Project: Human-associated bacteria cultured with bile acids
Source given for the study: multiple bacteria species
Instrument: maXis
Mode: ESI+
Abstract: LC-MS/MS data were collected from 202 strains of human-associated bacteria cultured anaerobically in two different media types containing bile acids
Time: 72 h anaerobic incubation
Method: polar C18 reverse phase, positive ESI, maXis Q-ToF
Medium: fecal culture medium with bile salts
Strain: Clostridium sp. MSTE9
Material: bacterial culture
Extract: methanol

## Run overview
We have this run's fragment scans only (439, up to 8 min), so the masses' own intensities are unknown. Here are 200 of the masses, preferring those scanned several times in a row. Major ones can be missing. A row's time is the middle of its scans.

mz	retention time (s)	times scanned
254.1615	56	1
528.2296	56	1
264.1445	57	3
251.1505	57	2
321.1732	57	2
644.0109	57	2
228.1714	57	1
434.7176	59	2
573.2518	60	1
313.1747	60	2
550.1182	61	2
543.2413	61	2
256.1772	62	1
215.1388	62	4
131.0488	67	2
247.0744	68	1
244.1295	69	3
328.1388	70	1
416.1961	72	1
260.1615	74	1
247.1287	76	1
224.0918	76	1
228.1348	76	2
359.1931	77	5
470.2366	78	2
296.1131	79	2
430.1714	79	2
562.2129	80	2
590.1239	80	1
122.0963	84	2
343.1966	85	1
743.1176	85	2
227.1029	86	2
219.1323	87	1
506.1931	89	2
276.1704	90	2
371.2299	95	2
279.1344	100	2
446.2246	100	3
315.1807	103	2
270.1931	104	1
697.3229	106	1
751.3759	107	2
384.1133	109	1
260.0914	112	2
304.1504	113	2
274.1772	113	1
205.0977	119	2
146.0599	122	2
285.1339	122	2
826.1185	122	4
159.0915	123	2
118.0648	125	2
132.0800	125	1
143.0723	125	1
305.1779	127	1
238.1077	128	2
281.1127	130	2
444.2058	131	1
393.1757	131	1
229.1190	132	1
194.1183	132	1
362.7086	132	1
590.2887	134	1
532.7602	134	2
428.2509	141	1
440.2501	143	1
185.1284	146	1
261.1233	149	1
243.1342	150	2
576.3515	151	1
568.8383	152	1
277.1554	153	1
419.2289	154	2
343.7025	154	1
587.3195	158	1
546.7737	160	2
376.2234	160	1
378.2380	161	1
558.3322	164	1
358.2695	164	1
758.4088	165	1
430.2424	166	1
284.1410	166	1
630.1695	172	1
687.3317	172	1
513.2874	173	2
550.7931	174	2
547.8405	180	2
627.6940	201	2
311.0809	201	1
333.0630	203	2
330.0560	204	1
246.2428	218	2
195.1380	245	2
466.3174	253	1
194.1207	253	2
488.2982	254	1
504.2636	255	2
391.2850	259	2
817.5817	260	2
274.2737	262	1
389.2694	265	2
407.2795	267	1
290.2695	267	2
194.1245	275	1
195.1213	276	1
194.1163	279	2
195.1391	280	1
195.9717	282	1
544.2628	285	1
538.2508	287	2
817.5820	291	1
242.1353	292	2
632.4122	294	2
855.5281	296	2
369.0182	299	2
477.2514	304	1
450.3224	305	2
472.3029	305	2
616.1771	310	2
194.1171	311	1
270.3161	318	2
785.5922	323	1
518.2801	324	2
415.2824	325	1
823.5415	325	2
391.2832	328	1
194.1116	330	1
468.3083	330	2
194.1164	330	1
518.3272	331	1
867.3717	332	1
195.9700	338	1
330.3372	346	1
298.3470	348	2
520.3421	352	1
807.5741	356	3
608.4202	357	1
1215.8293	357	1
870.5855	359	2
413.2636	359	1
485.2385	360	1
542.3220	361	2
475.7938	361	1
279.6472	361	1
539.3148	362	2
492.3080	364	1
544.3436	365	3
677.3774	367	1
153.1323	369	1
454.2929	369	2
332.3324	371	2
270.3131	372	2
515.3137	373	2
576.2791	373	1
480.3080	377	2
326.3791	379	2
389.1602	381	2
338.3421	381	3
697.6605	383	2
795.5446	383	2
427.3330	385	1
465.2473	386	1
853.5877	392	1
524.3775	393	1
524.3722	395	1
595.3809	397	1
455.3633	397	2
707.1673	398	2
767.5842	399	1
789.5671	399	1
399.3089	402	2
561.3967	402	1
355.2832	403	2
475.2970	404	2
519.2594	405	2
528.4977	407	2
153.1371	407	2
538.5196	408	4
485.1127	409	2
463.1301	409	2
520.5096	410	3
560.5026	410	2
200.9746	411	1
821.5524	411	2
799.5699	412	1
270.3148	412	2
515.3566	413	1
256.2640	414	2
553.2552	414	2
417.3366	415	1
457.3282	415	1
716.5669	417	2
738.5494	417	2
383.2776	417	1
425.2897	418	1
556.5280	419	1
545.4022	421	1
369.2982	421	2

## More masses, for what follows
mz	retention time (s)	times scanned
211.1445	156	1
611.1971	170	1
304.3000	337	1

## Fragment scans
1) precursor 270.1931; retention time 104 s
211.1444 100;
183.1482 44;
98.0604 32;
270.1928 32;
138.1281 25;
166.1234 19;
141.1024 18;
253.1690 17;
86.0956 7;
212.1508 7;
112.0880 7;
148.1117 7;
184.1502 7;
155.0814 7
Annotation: Tentatively cyclo(L-Leu-Arg), CC(C)CC1NC(=O)C(CCCNC(=N)N)NC1=O or a related isomer (C12H23N5O2, [M+H]+). Confidence 0.59. Likely class: Carboxylic acids and derivatives.
Annotated peaks: 270.1928 C12H24N5O2+ (precursor); 211.1444 C11H19N2O2+ (loss of CH5N3); 183.1482 C10H19N2O+ (loss of C2H5N3O); 166.1234 C10H16NO+; 155.0814 C7H11N2O2+; 148.1117 C10H14N+; 141.1024 C7H13N2O+; 138.1281 C9H16N+; 98.0604 C5H8NO+; 86.0956 C5H12N+

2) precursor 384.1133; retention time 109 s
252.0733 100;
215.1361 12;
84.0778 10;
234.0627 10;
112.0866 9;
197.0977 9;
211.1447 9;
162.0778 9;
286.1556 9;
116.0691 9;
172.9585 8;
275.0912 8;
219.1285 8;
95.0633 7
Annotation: [M+H]+ of C14H17N5O8, probably S-N6-succinyladenosine, O=C(O)CC(Nc1ncnc2c1ncn2C1OC(CO)C(O)C1O)C(=O)O. This scan alone may not settle the call. Confidence 0.81.
Annotated peaks: 252.0733 C9H10N5O4+ (*n1cnc2c(NC(CC(=O)O)C(=O)O)ncnc21); 234.0627 C9H8N5O3+; 162.0778 C7H8N5+; 112.0866 C5H10N3+
Ranked candidates for C14H17N5O8 [M+H]+: S-N6-succinyladenosine, O=C(O)CC(Nc1ncnc2c1ncn2C1OC(CO)C(O)C1O)C(=O)O (0.81); not listed (0.19)

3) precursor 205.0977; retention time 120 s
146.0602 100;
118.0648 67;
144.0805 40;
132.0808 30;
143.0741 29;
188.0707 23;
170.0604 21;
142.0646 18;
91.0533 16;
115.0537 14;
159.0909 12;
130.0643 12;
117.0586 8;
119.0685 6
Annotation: [M+H]+ of Tryptophan (C11H12N2O2); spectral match. c12ccccc1c(CC(N)C(=O)O)c[nH]2 A positional isomer or stereoisomer could give the same spectrum.
Annotated peaks: 188.0707 C11H10NO2+ (loss of NH3); 170.0604 C11H8NO+ (loss of H2O + NH3); 159.0909 C10H11N2+ tryptophan immonium; 146.0602 C9H8NO+ (loss of C2H5NO); 144.0805 C10H10N+ (loss of CH3NO2); 142.0646 C10H8N+ (loss of CH5NO2); 132.0808 C9H10N+ (*Cc1c[nH]c2ccccc12); 130.0643 C9H8N+ indolylmethyl (quinolinium); 118.0648 C8H8N+ (*c1c[nH]c2ccccc12); 115.0537 C9H7+ (loss of C2H6N2O2); 91.0533 C7H7+

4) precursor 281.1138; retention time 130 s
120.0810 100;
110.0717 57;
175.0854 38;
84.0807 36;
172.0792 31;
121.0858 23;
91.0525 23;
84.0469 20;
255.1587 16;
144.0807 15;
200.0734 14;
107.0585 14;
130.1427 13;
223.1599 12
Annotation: Tentatively Asp-Phe, NC(CC(=O)O)C(=O)NC(Cc1ccccc1)C(=O)O or a related isomer (C13H16N2O5, [M+H]+). Confidence 0.58.
Annotated peaks: 144.0807 C10H10N+; 120.0810 C8H10N+; 84.0807 C5H10N+

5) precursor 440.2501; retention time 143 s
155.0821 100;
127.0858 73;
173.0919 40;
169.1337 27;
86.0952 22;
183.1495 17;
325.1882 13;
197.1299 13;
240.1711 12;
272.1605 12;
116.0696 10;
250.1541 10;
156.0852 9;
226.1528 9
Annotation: Tentatively CC(C)CC(NC(=O)C1CCCN1C(=O)CN)C(=O)NCC(=O)N1CCCC1C(=O)O or a related isomer (C20H33N5O6, [M+H]+). Confidence 0.51.
Annotated peaks: 272.1605 C12H22N3O4+; 250.1541 C13H20N3O2+; 240.1711 C12H22N3O2+; 183.1495 C10H19N2O+; 173.0919 C7H13N2O3+; 169.1337 C9H17N2O+; 155.0821 C7H11N2O2+; 127.0858 C6H11N2O+; 116.0696 C5H10NO2+
Ranked candidates for C20H33N5O6 [M+H]+: CC(C)CC(NC(=O)C1CCCN1C(=O)CN)C(=O)NCC(=O)N1CCCC1C(=O)O (0.39); CCC(C)C(NC(=O)C1CCCN1C(=O)CN)C(=O)NCC(=O)N1CCCC1C(=O)O (0.15); not listed (0.46)

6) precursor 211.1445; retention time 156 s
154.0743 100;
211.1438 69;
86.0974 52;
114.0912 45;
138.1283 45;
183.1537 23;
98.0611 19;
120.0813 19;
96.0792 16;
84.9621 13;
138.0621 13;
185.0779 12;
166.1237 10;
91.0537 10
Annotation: Tentatively Cyclo(proline-leucine), CC(C)CC1NC(=O)C2CCCN2C1=O or a related isomer (C11H18N2O2, [M+H]+). Confidence 0.58.
Annotated peaks: 211.1438 C11H19N2O2+ (precursor); 154.0743 C7H10N2O2+•; 138.1283 C9H16N+ (loss of C2H3NO2); 120.0813 C8H10N+ (loss of C3H9NO2); 114.0912 C6H12NO+ (loss of C5H7NO); 91.0537 C7H7+

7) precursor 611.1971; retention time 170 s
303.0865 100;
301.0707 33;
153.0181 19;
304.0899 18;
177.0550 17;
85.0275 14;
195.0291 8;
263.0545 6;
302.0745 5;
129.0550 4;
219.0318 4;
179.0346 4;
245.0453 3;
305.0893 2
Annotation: Tentatively Hesperidin, COc1ccc(C2CC(=O)c3c(O)cc(OC4OC(COC5OC(C)C(O)C(O)C5O)C(O)C(O)C4O)cc3O2)cc1O or a related isomer (C28H34O15, [M+H]+). Confidence 0.52.
Annotated peaks: 303.0865 C16H15O6+; 301.0707 C16H13O6+; 263.0545 C13H11O6+; 195.0291 C9H7O5+; 177.0550 C10H9O3+; 153.0181 C7H5O4+; 129.0550 C6H9O3+; 85.0275 C4H5O2+

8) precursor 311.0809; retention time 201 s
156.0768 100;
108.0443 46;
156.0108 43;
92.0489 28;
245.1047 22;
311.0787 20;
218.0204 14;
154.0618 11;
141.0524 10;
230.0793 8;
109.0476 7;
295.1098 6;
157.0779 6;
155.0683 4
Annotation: [M+H]+ of C12H14N4O4S, probably Sulfadimethoxine, COc1cc(NS(=O)(=O)c2ccc(N)cc2)nc(OC)n1. Confidence 0.77. Likely class: Benzene and substituted derivatives.
Annotated peaks: 311.0787 C12H15N4O4S+ (precursor); 156.0768 C6H10N3O2+ (*Nc1cc(OC)nc(OC)n1); 156.0108 C6H6NO2S+ (*S(=O)(=O)c1ccc(N)cc1); 154.0618 C6H8N3O2+ (*Nc1cc(OC)nc(OC)n1); 108.0443 C6H6NO+; 92.0489 C6H6N+ (*c1ccc(N)cc1)
Ranked candidates for C12H14N4O4S [M+H]+: Sulfadimethoxine, COc1cc(NS(=O)(=O)c2ccc(N)cc2)nc(OC)n1 (0.77); sulphamoprine, COc1cc(OC)nc(NS(=O)(=O)c2ccc(N)cc2)n1 (0.09); Sulfadoxine, COc1ncnc(NS(=O)(=O)c2ccc(N)cc2)c1OC (0.05); not listed (0.09)

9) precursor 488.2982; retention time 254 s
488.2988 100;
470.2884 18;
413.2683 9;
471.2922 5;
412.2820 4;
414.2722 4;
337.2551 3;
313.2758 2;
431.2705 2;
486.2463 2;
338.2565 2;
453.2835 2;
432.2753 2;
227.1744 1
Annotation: Tentatively glycocholic acid, CC(CCC(=O)NCC(=O)O)C1CCC2C3C(O)CC4CC(O)CCC4(C)C3CC(O)C12C or a related isomer (C26H43NO6, [M+Na]+). Confidence 0.70. Likely class: Steroids and steroid derivatives.
Annotated peaks: 488.2988 C26H43NNaO6+ (precursor); 470.2884 C26H41NNaO5+ (loss of H2O); 432.2753 C25H38NO5+; 413.2683 C26H37O4+; 313.2758 C22H35N+•

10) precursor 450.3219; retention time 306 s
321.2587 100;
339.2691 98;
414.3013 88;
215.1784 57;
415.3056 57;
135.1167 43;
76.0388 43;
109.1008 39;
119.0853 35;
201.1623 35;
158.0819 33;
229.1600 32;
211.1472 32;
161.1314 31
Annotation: [M+H]+ of C26H43NO5, probably Glycoursodeoxycholic acid, CC(CCC(=O)NCC(=O)O)C1CCC2C3C(O)CC4CC(O)CCC4(C)C3CCC12C. Confidence 0.80. Likely class: Steroids and steroid derivatives.
Annotated peaks: 415.3056 C26H41NO3+•; 414.3013 C26H40NO3+ (loss of 2 H2O); 339.2691 C24H35O+; 321.2587 C24H33+; 215.1784 C16H23+; 211.1472 C16H19+; 161.1314 C12H17+; 158.0819 C7H12NO3+ (*C(C)CCC(=O)NCC(=O)O); 135.1167 C10H15+; 119.0853 C9H11+; 109.1008 C8H13+; 76.0388 C2H6NO2+
Ranked candidates for C26H43NO5 [M+H]+: Glycoursodeoxycholic acid, CC(CCC(=O)NCC(=O)O)C1CCC2C3C(O)CC4CC(O)CCC4(C)C3CCC12C (0.80); glycodeoxycholic acid, CC(CCC(=O)NCC(=O)O)C1CCC2C3CCC4CC(O)CCC4(C)C3CC(O)C12C (0.03); not listed (0.17)

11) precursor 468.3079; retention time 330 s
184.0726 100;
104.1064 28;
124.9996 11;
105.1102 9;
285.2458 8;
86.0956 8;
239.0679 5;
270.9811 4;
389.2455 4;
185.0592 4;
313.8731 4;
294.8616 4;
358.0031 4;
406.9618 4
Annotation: [M+H]+ of LPC 14:0, C22H46NO7P (rule-based lipid annotation). The spectrum gives chain length, not branching or attachment site.
Annotated peaks: 389.2455 C20H38O5P+; 239.0679 C8H16O6P+; 185.0592 C12H9O2+; 184.0726 C5H15NO4P+; 124.9996 C2H6O4P+; 104.1064 C5H14NO+; 86.0956 C5H12N+

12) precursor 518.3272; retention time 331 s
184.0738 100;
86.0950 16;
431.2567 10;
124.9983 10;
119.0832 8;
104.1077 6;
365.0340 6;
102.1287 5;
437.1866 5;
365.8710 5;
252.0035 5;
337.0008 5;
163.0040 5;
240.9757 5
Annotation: LPC 18:3, C26H48NO7P, [M+H]+; lysophosphatidylcholine by its class-specific fragments.
Annotated peaks: 431.2567 C22H40O6P+ (loss of C4H9NO); 184.0738 C5H15NO4P+; 104.1077 C5H14NO+

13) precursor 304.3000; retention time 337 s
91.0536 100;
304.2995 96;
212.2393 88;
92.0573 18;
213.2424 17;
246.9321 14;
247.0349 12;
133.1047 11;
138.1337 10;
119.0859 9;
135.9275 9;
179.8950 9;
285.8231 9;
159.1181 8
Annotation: Tentatively Benzododecinium, CCCCCCCCCCCC[N+](C)(C)Cc1ccccc1 or a related isomer (C21H38N, [M]+).

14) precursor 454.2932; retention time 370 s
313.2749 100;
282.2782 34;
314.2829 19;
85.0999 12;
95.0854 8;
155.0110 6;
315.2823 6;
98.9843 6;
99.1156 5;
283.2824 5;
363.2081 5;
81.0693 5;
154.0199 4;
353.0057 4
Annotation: lysophosphatidylethanolamine; LPE 16:0; C21H44NO7P; [M+H]+.
Annotated peaks: 313.2749 C19H37O3+; 282.2782 C18H36NO+; 155.0110 C3H8O5P+; 98.9843 H4O4P+; 95.0854 C7H11+; 81.0693 C6H9+

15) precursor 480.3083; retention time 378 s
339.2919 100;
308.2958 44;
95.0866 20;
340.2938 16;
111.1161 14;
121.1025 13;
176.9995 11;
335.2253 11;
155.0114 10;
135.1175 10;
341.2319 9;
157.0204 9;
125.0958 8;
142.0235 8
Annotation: [M+H]+ of LPE 18:1, C23H46NO7P (rule-based lipid annotation).
Annotated peaks: 308.2958 C20H38NO+; 135.1175 C10H15+; 125.0958 C8H13O+; 111.1161 C8H15+

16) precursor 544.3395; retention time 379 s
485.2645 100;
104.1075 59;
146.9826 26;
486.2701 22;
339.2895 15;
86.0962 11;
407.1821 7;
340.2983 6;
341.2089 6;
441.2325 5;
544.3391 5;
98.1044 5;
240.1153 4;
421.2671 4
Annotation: C26H52NO7P, [M+Na]+: LPC 18:1 or an isomer (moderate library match).
Annotated peaks: 544.3391 C26H52NNaO7P+ (precursor); 485.2645 C23H43NaO7P+ (loss of C3H9N); 339.2895 C21H39O3+; 146.9826 C2H5NaO4P+; 104.1075 C5H14NO+; 86.0962 C5H12N+

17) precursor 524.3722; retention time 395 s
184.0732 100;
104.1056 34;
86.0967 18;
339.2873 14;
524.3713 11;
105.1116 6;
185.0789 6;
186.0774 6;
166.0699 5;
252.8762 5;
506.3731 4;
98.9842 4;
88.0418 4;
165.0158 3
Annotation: LPC 18:0, C26H54NO7P, [M+H]+; lysophosphatidylcholine by its class-specific fragments.
Annotated peaks: 524.3713 C26H55NO7P+ (precursor); 339.2873 C21H39O3+; 184.0732 C5H15NO4P+; 98.9842 H4O4P+; 86.0967 C5H12N+

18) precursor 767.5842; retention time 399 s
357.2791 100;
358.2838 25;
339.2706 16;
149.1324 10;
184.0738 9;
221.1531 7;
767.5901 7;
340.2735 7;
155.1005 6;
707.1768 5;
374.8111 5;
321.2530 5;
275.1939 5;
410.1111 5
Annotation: [M+H]+ of C48H78O7; probably CC(CCC(=O)OC1CCC2(C)C(C1)CC(O)C1C2CCC2(C)C(C(C)CCC(=O)O)CCC12)C1CCC2C3CC(O)C4CC(O)CCC4(C)C3CCC12C or a near isomer. Confidence 0.76. Likely class: Steroids and steroid derivatives.
Annotated peaks: 767.5901 C48H79O7+ (precursor); 357.2791 C24H37O2+; 221.1531 C14H21O2+; 149.1324 C11H17+

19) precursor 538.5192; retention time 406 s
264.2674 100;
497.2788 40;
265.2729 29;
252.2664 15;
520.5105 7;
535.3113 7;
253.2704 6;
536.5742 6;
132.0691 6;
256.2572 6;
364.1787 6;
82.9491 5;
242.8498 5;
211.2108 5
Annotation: Lipid: Cer 18:1;O2/16:0 (C34H67NO3, [M+H]+).
Annotated peaks: 520.5105 C34H66NO2+ (loss of H2O); 264.2674 C18H34N+

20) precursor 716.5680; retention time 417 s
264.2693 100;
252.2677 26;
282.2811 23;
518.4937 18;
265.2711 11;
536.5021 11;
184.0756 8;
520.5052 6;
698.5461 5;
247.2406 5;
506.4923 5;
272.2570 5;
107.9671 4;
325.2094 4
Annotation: Level 3: C40H77NO9 | [M+H]+ | HexCer 34:1;O3 or isomer.
Annotated peaks: 536.5021 C34H66NO3+; 506.4923 C33H64NO2+; 272.2570 C16H34NO2+; 264.2693 C18H34N+; 252.2677 C17H34N+; 184.0756 C12H10NO+

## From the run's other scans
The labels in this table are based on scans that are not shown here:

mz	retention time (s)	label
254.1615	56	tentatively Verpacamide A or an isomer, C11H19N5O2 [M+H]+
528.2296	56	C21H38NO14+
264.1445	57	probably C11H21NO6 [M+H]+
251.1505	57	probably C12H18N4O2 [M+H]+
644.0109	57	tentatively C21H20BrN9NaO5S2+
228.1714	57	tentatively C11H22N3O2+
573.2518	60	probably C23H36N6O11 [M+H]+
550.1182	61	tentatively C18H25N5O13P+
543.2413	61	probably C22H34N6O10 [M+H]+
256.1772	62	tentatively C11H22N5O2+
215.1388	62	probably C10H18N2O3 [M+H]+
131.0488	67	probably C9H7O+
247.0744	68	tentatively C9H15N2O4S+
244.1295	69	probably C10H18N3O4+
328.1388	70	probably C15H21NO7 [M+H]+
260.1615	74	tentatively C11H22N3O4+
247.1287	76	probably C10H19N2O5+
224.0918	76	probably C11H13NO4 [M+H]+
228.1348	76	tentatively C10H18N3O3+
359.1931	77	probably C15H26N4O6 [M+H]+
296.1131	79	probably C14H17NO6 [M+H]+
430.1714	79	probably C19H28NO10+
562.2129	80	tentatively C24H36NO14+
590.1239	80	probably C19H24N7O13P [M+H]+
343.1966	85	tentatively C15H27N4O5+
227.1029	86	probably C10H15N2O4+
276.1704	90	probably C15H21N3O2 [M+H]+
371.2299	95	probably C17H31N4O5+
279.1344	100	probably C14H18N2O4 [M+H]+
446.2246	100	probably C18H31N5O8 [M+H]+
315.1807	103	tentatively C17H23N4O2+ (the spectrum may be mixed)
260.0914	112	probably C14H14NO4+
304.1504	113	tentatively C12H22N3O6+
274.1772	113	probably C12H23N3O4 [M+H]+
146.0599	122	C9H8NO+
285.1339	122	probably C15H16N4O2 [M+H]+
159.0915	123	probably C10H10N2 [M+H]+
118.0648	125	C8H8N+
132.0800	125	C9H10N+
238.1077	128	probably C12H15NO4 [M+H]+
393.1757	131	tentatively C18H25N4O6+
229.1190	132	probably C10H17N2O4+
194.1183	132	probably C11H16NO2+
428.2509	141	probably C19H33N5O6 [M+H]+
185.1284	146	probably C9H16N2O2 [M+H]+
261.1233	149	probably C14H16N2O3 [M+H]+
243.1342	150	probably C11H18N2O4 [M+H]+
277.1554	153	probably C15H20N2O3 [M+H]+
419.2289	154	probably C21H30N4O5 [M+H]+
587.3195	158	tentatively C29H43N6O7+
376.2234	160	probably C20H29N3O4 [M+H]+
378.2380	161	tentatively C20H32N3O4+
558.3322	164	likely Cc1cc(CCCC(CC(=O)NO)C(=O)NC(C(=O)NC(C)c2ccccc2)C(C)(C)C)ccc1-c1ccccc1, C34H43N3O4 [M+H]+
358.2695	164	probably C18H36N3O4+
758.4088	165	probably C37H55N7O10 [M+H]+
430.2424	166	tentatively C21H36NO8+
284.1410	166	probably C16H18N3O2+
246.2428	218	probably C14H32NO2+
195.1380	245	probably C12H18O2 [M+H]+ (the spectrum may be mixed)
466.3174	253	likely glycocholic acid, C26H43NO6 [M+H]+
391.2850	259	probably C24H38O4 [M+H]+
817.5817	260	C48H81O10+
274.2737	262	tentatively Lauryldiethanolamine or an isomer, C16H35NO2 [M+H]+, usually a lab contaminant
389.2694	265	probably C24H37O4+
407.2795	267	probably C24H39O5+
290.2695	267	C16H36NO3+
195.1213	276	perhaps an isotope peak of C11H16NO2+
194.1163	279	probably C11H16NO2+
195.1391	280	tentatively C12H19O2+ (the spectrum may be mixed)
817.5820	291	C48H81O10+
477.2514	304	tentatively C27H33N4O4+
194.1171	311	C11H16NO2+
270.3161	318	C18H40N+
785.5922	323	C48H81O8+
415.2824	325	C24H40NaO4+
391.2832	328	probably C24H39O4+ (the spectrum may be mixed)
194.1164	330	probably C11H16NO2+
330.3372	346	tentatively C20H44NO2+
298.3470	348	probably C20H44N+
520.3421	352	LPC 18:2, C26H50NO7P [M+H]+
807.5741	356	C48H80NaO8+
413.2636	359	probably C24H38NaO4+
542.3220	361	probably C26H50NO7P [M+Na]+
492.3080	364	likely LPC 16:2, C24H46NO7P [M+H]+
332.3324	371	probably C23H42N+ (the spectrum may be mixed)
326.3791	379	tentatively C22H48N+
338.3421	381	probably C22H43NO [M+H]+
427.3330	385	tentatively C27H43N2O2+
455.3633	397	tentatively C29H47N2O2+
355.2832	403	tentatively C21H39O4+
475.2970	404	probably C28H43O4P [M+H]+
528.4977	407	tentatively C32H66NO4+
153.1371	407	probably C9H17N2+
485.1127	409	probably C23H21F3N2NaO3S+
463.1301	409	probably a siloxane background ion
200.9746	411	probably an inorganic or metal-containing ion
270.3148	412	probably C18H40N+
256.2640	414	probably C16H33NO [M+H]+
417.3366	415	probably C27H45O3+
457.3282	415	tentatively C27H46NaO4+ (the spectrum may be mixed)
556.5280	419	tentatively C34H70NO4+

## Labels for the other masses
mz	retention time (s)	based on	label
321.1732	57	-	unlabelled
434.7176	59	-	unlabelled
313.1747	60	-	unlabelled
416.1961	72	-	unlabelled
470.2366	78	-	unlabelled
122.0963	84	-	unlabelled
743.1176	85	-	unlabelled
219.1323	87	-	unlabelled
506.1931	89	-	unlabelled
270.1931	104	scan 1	tentatively cyclo(L-Leu-Arg) or an isomer, C12H23N5O2 [M+H]+
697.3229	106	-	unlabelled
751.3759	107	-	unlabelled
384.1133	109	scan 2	likely S-N6-succinyladenosine, C14H17N5O8 [M+H]+
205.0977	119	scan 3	putatively Tryptophan, C11H12N2O2 [M+H]+
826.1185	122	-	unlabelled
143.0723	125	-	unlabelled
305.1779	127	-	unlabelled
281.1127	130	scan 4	tentatively Asp-Phe or an isomer, C13H16N2O5 [M+H]+
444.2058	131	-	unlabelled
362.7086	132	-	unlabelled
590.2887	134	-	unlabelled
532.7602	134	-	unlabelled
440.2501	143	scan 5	tentatively CC(C)CC(NC(=O)C1CCCN1C(=O)CN)C(=O)NCC(=O)N1CCCC1C(=O)O or an isomer, C20H33N5O6 [M+H]+
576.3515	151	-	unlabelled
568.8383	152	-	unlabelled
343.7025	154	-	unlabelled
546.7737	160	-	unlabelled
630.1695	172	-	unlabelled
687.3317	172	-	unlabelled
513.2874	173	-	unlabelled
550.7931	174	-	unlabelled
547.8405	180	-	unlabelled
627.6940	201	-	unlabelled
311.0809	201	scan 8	likely Sulfadimethoxine, C12H14N4O4S [M+H]+, often an added standard
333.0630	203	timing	probably [M+Na]+ of the molecule that gives 311.0809 (likely Sulfadimethoxine), often an added standard
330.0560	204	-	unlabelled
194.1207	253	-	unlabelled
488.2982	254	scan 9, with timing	probably [M+Na]+ of the molecule that gives 466.3174 (likely glycocholic acid)
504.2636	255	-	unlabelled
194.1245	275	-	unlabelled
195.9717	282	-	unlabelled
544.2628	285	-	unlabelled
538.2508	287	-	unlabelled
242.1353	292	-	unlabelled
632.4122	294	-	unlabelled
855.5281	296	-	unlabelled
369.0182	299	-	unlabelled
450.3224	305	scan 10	likely Glycoursodeoxycholic acid, C26H43NO5 [M+H]+
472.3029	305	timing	probably [M+Na]+ of the molecule that gives 450.3224 (likely Glycoursodeoxycholic acid)
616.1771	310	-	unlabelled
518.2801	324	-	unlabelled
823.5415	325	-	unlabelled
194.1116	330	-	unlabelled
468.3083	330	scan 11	LPC 14:0, C22H46NO7P [M+H]+
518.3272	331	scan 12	LPC 18:3, C26H48NO7P [M+H]+
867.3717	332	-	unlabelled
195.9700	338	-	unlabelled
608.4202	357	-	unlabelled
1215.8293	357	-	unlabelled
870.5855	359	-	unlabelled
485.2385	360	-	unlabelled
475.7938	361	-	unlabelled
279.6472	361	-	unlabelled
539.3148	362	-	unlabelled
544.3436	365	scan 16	tentatively LPC 18:1 or an isomer, C26H52NO7P [M+Na]+
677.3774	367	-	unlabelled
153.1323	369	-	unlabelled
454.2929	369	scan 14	LPE 16:0, C21H44NO7P [M+H]+
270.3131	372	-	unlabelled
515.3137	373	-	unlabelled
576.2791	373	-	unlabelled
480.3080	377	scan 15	LPE 18:1, C23H46NO7P [M+H]+
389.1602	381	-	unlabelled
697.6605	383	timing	probably [2M+Na]+ of the molecule that gives 338.3421 (C22H43NO)
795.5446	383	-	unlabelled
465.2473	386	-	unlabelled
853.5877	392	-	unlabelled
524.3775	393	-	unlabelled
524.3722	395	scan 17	LPC 18:0, C26H54NO7P [M+H]+
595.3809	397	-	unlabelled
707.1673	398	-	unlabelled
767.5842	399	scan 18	likely CC(CCC(=O)OC1CCC2(C)C(C1)CC(O)C1C2CCC2(C)C(C(C)CCC(=O)O)CCC12)C1CCC2C3CC(O)C4CC(O)CCC4(C)C3CCC12C or an isomer, C48H78O7 [M+H]+
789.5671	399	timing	probably [M+Na]+ of the molecule that gives 767.5842 (C48H78O7)
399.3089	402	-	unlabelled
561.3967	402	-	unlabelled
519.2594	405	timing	probably [M+2Na-H]+ of the molecule that gives 475.2970 (C28H43O4P)
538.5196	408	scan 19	Cer 18:1;O2/16:0, C34H67NO3 [M+H]+
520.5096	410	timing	probably [M+H-H2O]+ of the molecule that gives 538.5196 (Cer 18:1;O2/16:0)
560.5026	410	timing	probably [M+Na]+ of the molecule that gives 538.5196 (Cer 18:1;O2/16:0)
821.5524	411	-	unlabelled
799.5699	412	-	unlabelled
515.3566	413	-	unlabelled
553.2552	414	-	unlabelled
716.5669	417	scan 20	tentatively HexCer 34:1;O3 or an isomer, C40H77NO9 [M+H]+
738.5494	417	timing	probably [M+Na]+ of the molecule that gives 716.5669 (tentatively HexCer 34:1;O3 or an isomer)
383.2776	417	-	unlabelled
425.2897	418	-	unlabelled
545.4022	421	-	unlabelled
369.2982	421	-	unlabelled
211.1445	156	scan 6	tentatively Cyclo(proline-leucine) or an isomer, C11H18N2O2 [M+H]+
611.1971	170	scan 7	tentatively Hesperidin or an isomer, C28H34O15 [M+H]+
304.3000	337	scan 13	tentatively Benzododecinium or an isomer, C21H38N [M]+, usually a lab contaminant

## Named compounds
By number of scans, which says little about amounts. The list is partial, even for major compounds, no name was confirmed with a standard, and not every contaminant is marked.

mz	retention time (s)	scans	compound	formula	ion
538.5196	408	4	Cer 18:1;O2/16:0	C34H67NO3	[M+H]+
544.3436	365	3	tentatively LPC 18:1 or an isomer	C26H52NO7P	[M+Na]+
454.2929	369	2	LPE 16:0	C21H44NO7P	[M+H]+
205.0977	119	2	putatively Tryptophan	C11H12N2O2	[M+H]+
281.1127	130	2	tentatively Asp-Phe or an isomer	C13H16N2O5	[M+H]+
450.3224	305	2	likely Glycoursodeoxycholic acid	C26H43NO5	[M+H]+
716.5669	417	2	tentatively HexCer 34:1;O3 or an isomer	C40H77NO9	[M+H]+
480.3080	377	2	LPE 18:1	C23H46NO7P	[M+H]+
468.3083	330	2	LPC 14:0	C22H46NO7P	[M+H]+
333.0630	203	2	likely Sulfadimethoxine, often an added standard	C12H14N4O4S	probably [M+Na]+
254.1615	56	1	tentatively Verpacamide A or an isomer	C11H19N5O2	[M+H]+
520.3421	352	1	LPC 18:2	C26H50NO7P	[M+H]+
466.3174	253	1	likely glycocholic acid	C26H43NO6	[M+H]+
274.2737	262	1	tentatively Lauryldiethanolamine or an isomer, usually a lab contaminant	C16H35NO2	[M+H]+
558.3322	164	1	likely Cc1cc(CCCC(CC(=O)NO)C(=O)NC(C(=O)NC(C)c2ccccc2)C(C)(C)C)ccc1-c1ccccc1	C34H43N3O4	[M+H]+
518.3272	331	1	LPC 18:3	C26H48NO7P	[M+H]+
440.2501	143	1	tentatively CC(C)CC(NC(=O)C1CCCN1C(=O)CN)C(=O)NCC(=O)N1CCCC1C(=O)O or an isomer	C20H33N5O6	[M+H]+
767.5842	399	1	likely CC(CCC(=O)OC1CCC2(C)C(C1)CC(O)C1C2CCC2(C)C(C(C)CCC(=O)O)CCC12)C1CCC2C3CC(O)C4CC(O)CCC4(C)C3CCC12C or an isomer	C48H78O7	[M+H]+
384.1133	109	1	likely S-N6-succinyladenosine	C14H17N5O8	[M+H]+
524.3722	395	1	LPC 18:0	C26H54NO7P	[M+H]+
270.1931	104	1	tentatively cyclo(L-Leu-Arg) or an isomer	C12H23N5O2	[M+H]+
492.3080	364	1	likely LPC 16:2	C24H46NO7P	[M+H]+
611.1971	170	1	tentatively Hesperidin or an isomer	C28H34O15	[M+H]+
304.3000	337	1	tentatively Benzododecinium or an isomer, usually a lab contaminant	C21H38N	[M]+
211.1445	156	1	tentatively Cyclo(proline-leucine) or an isomer	C11H18N2O2	[M+H]+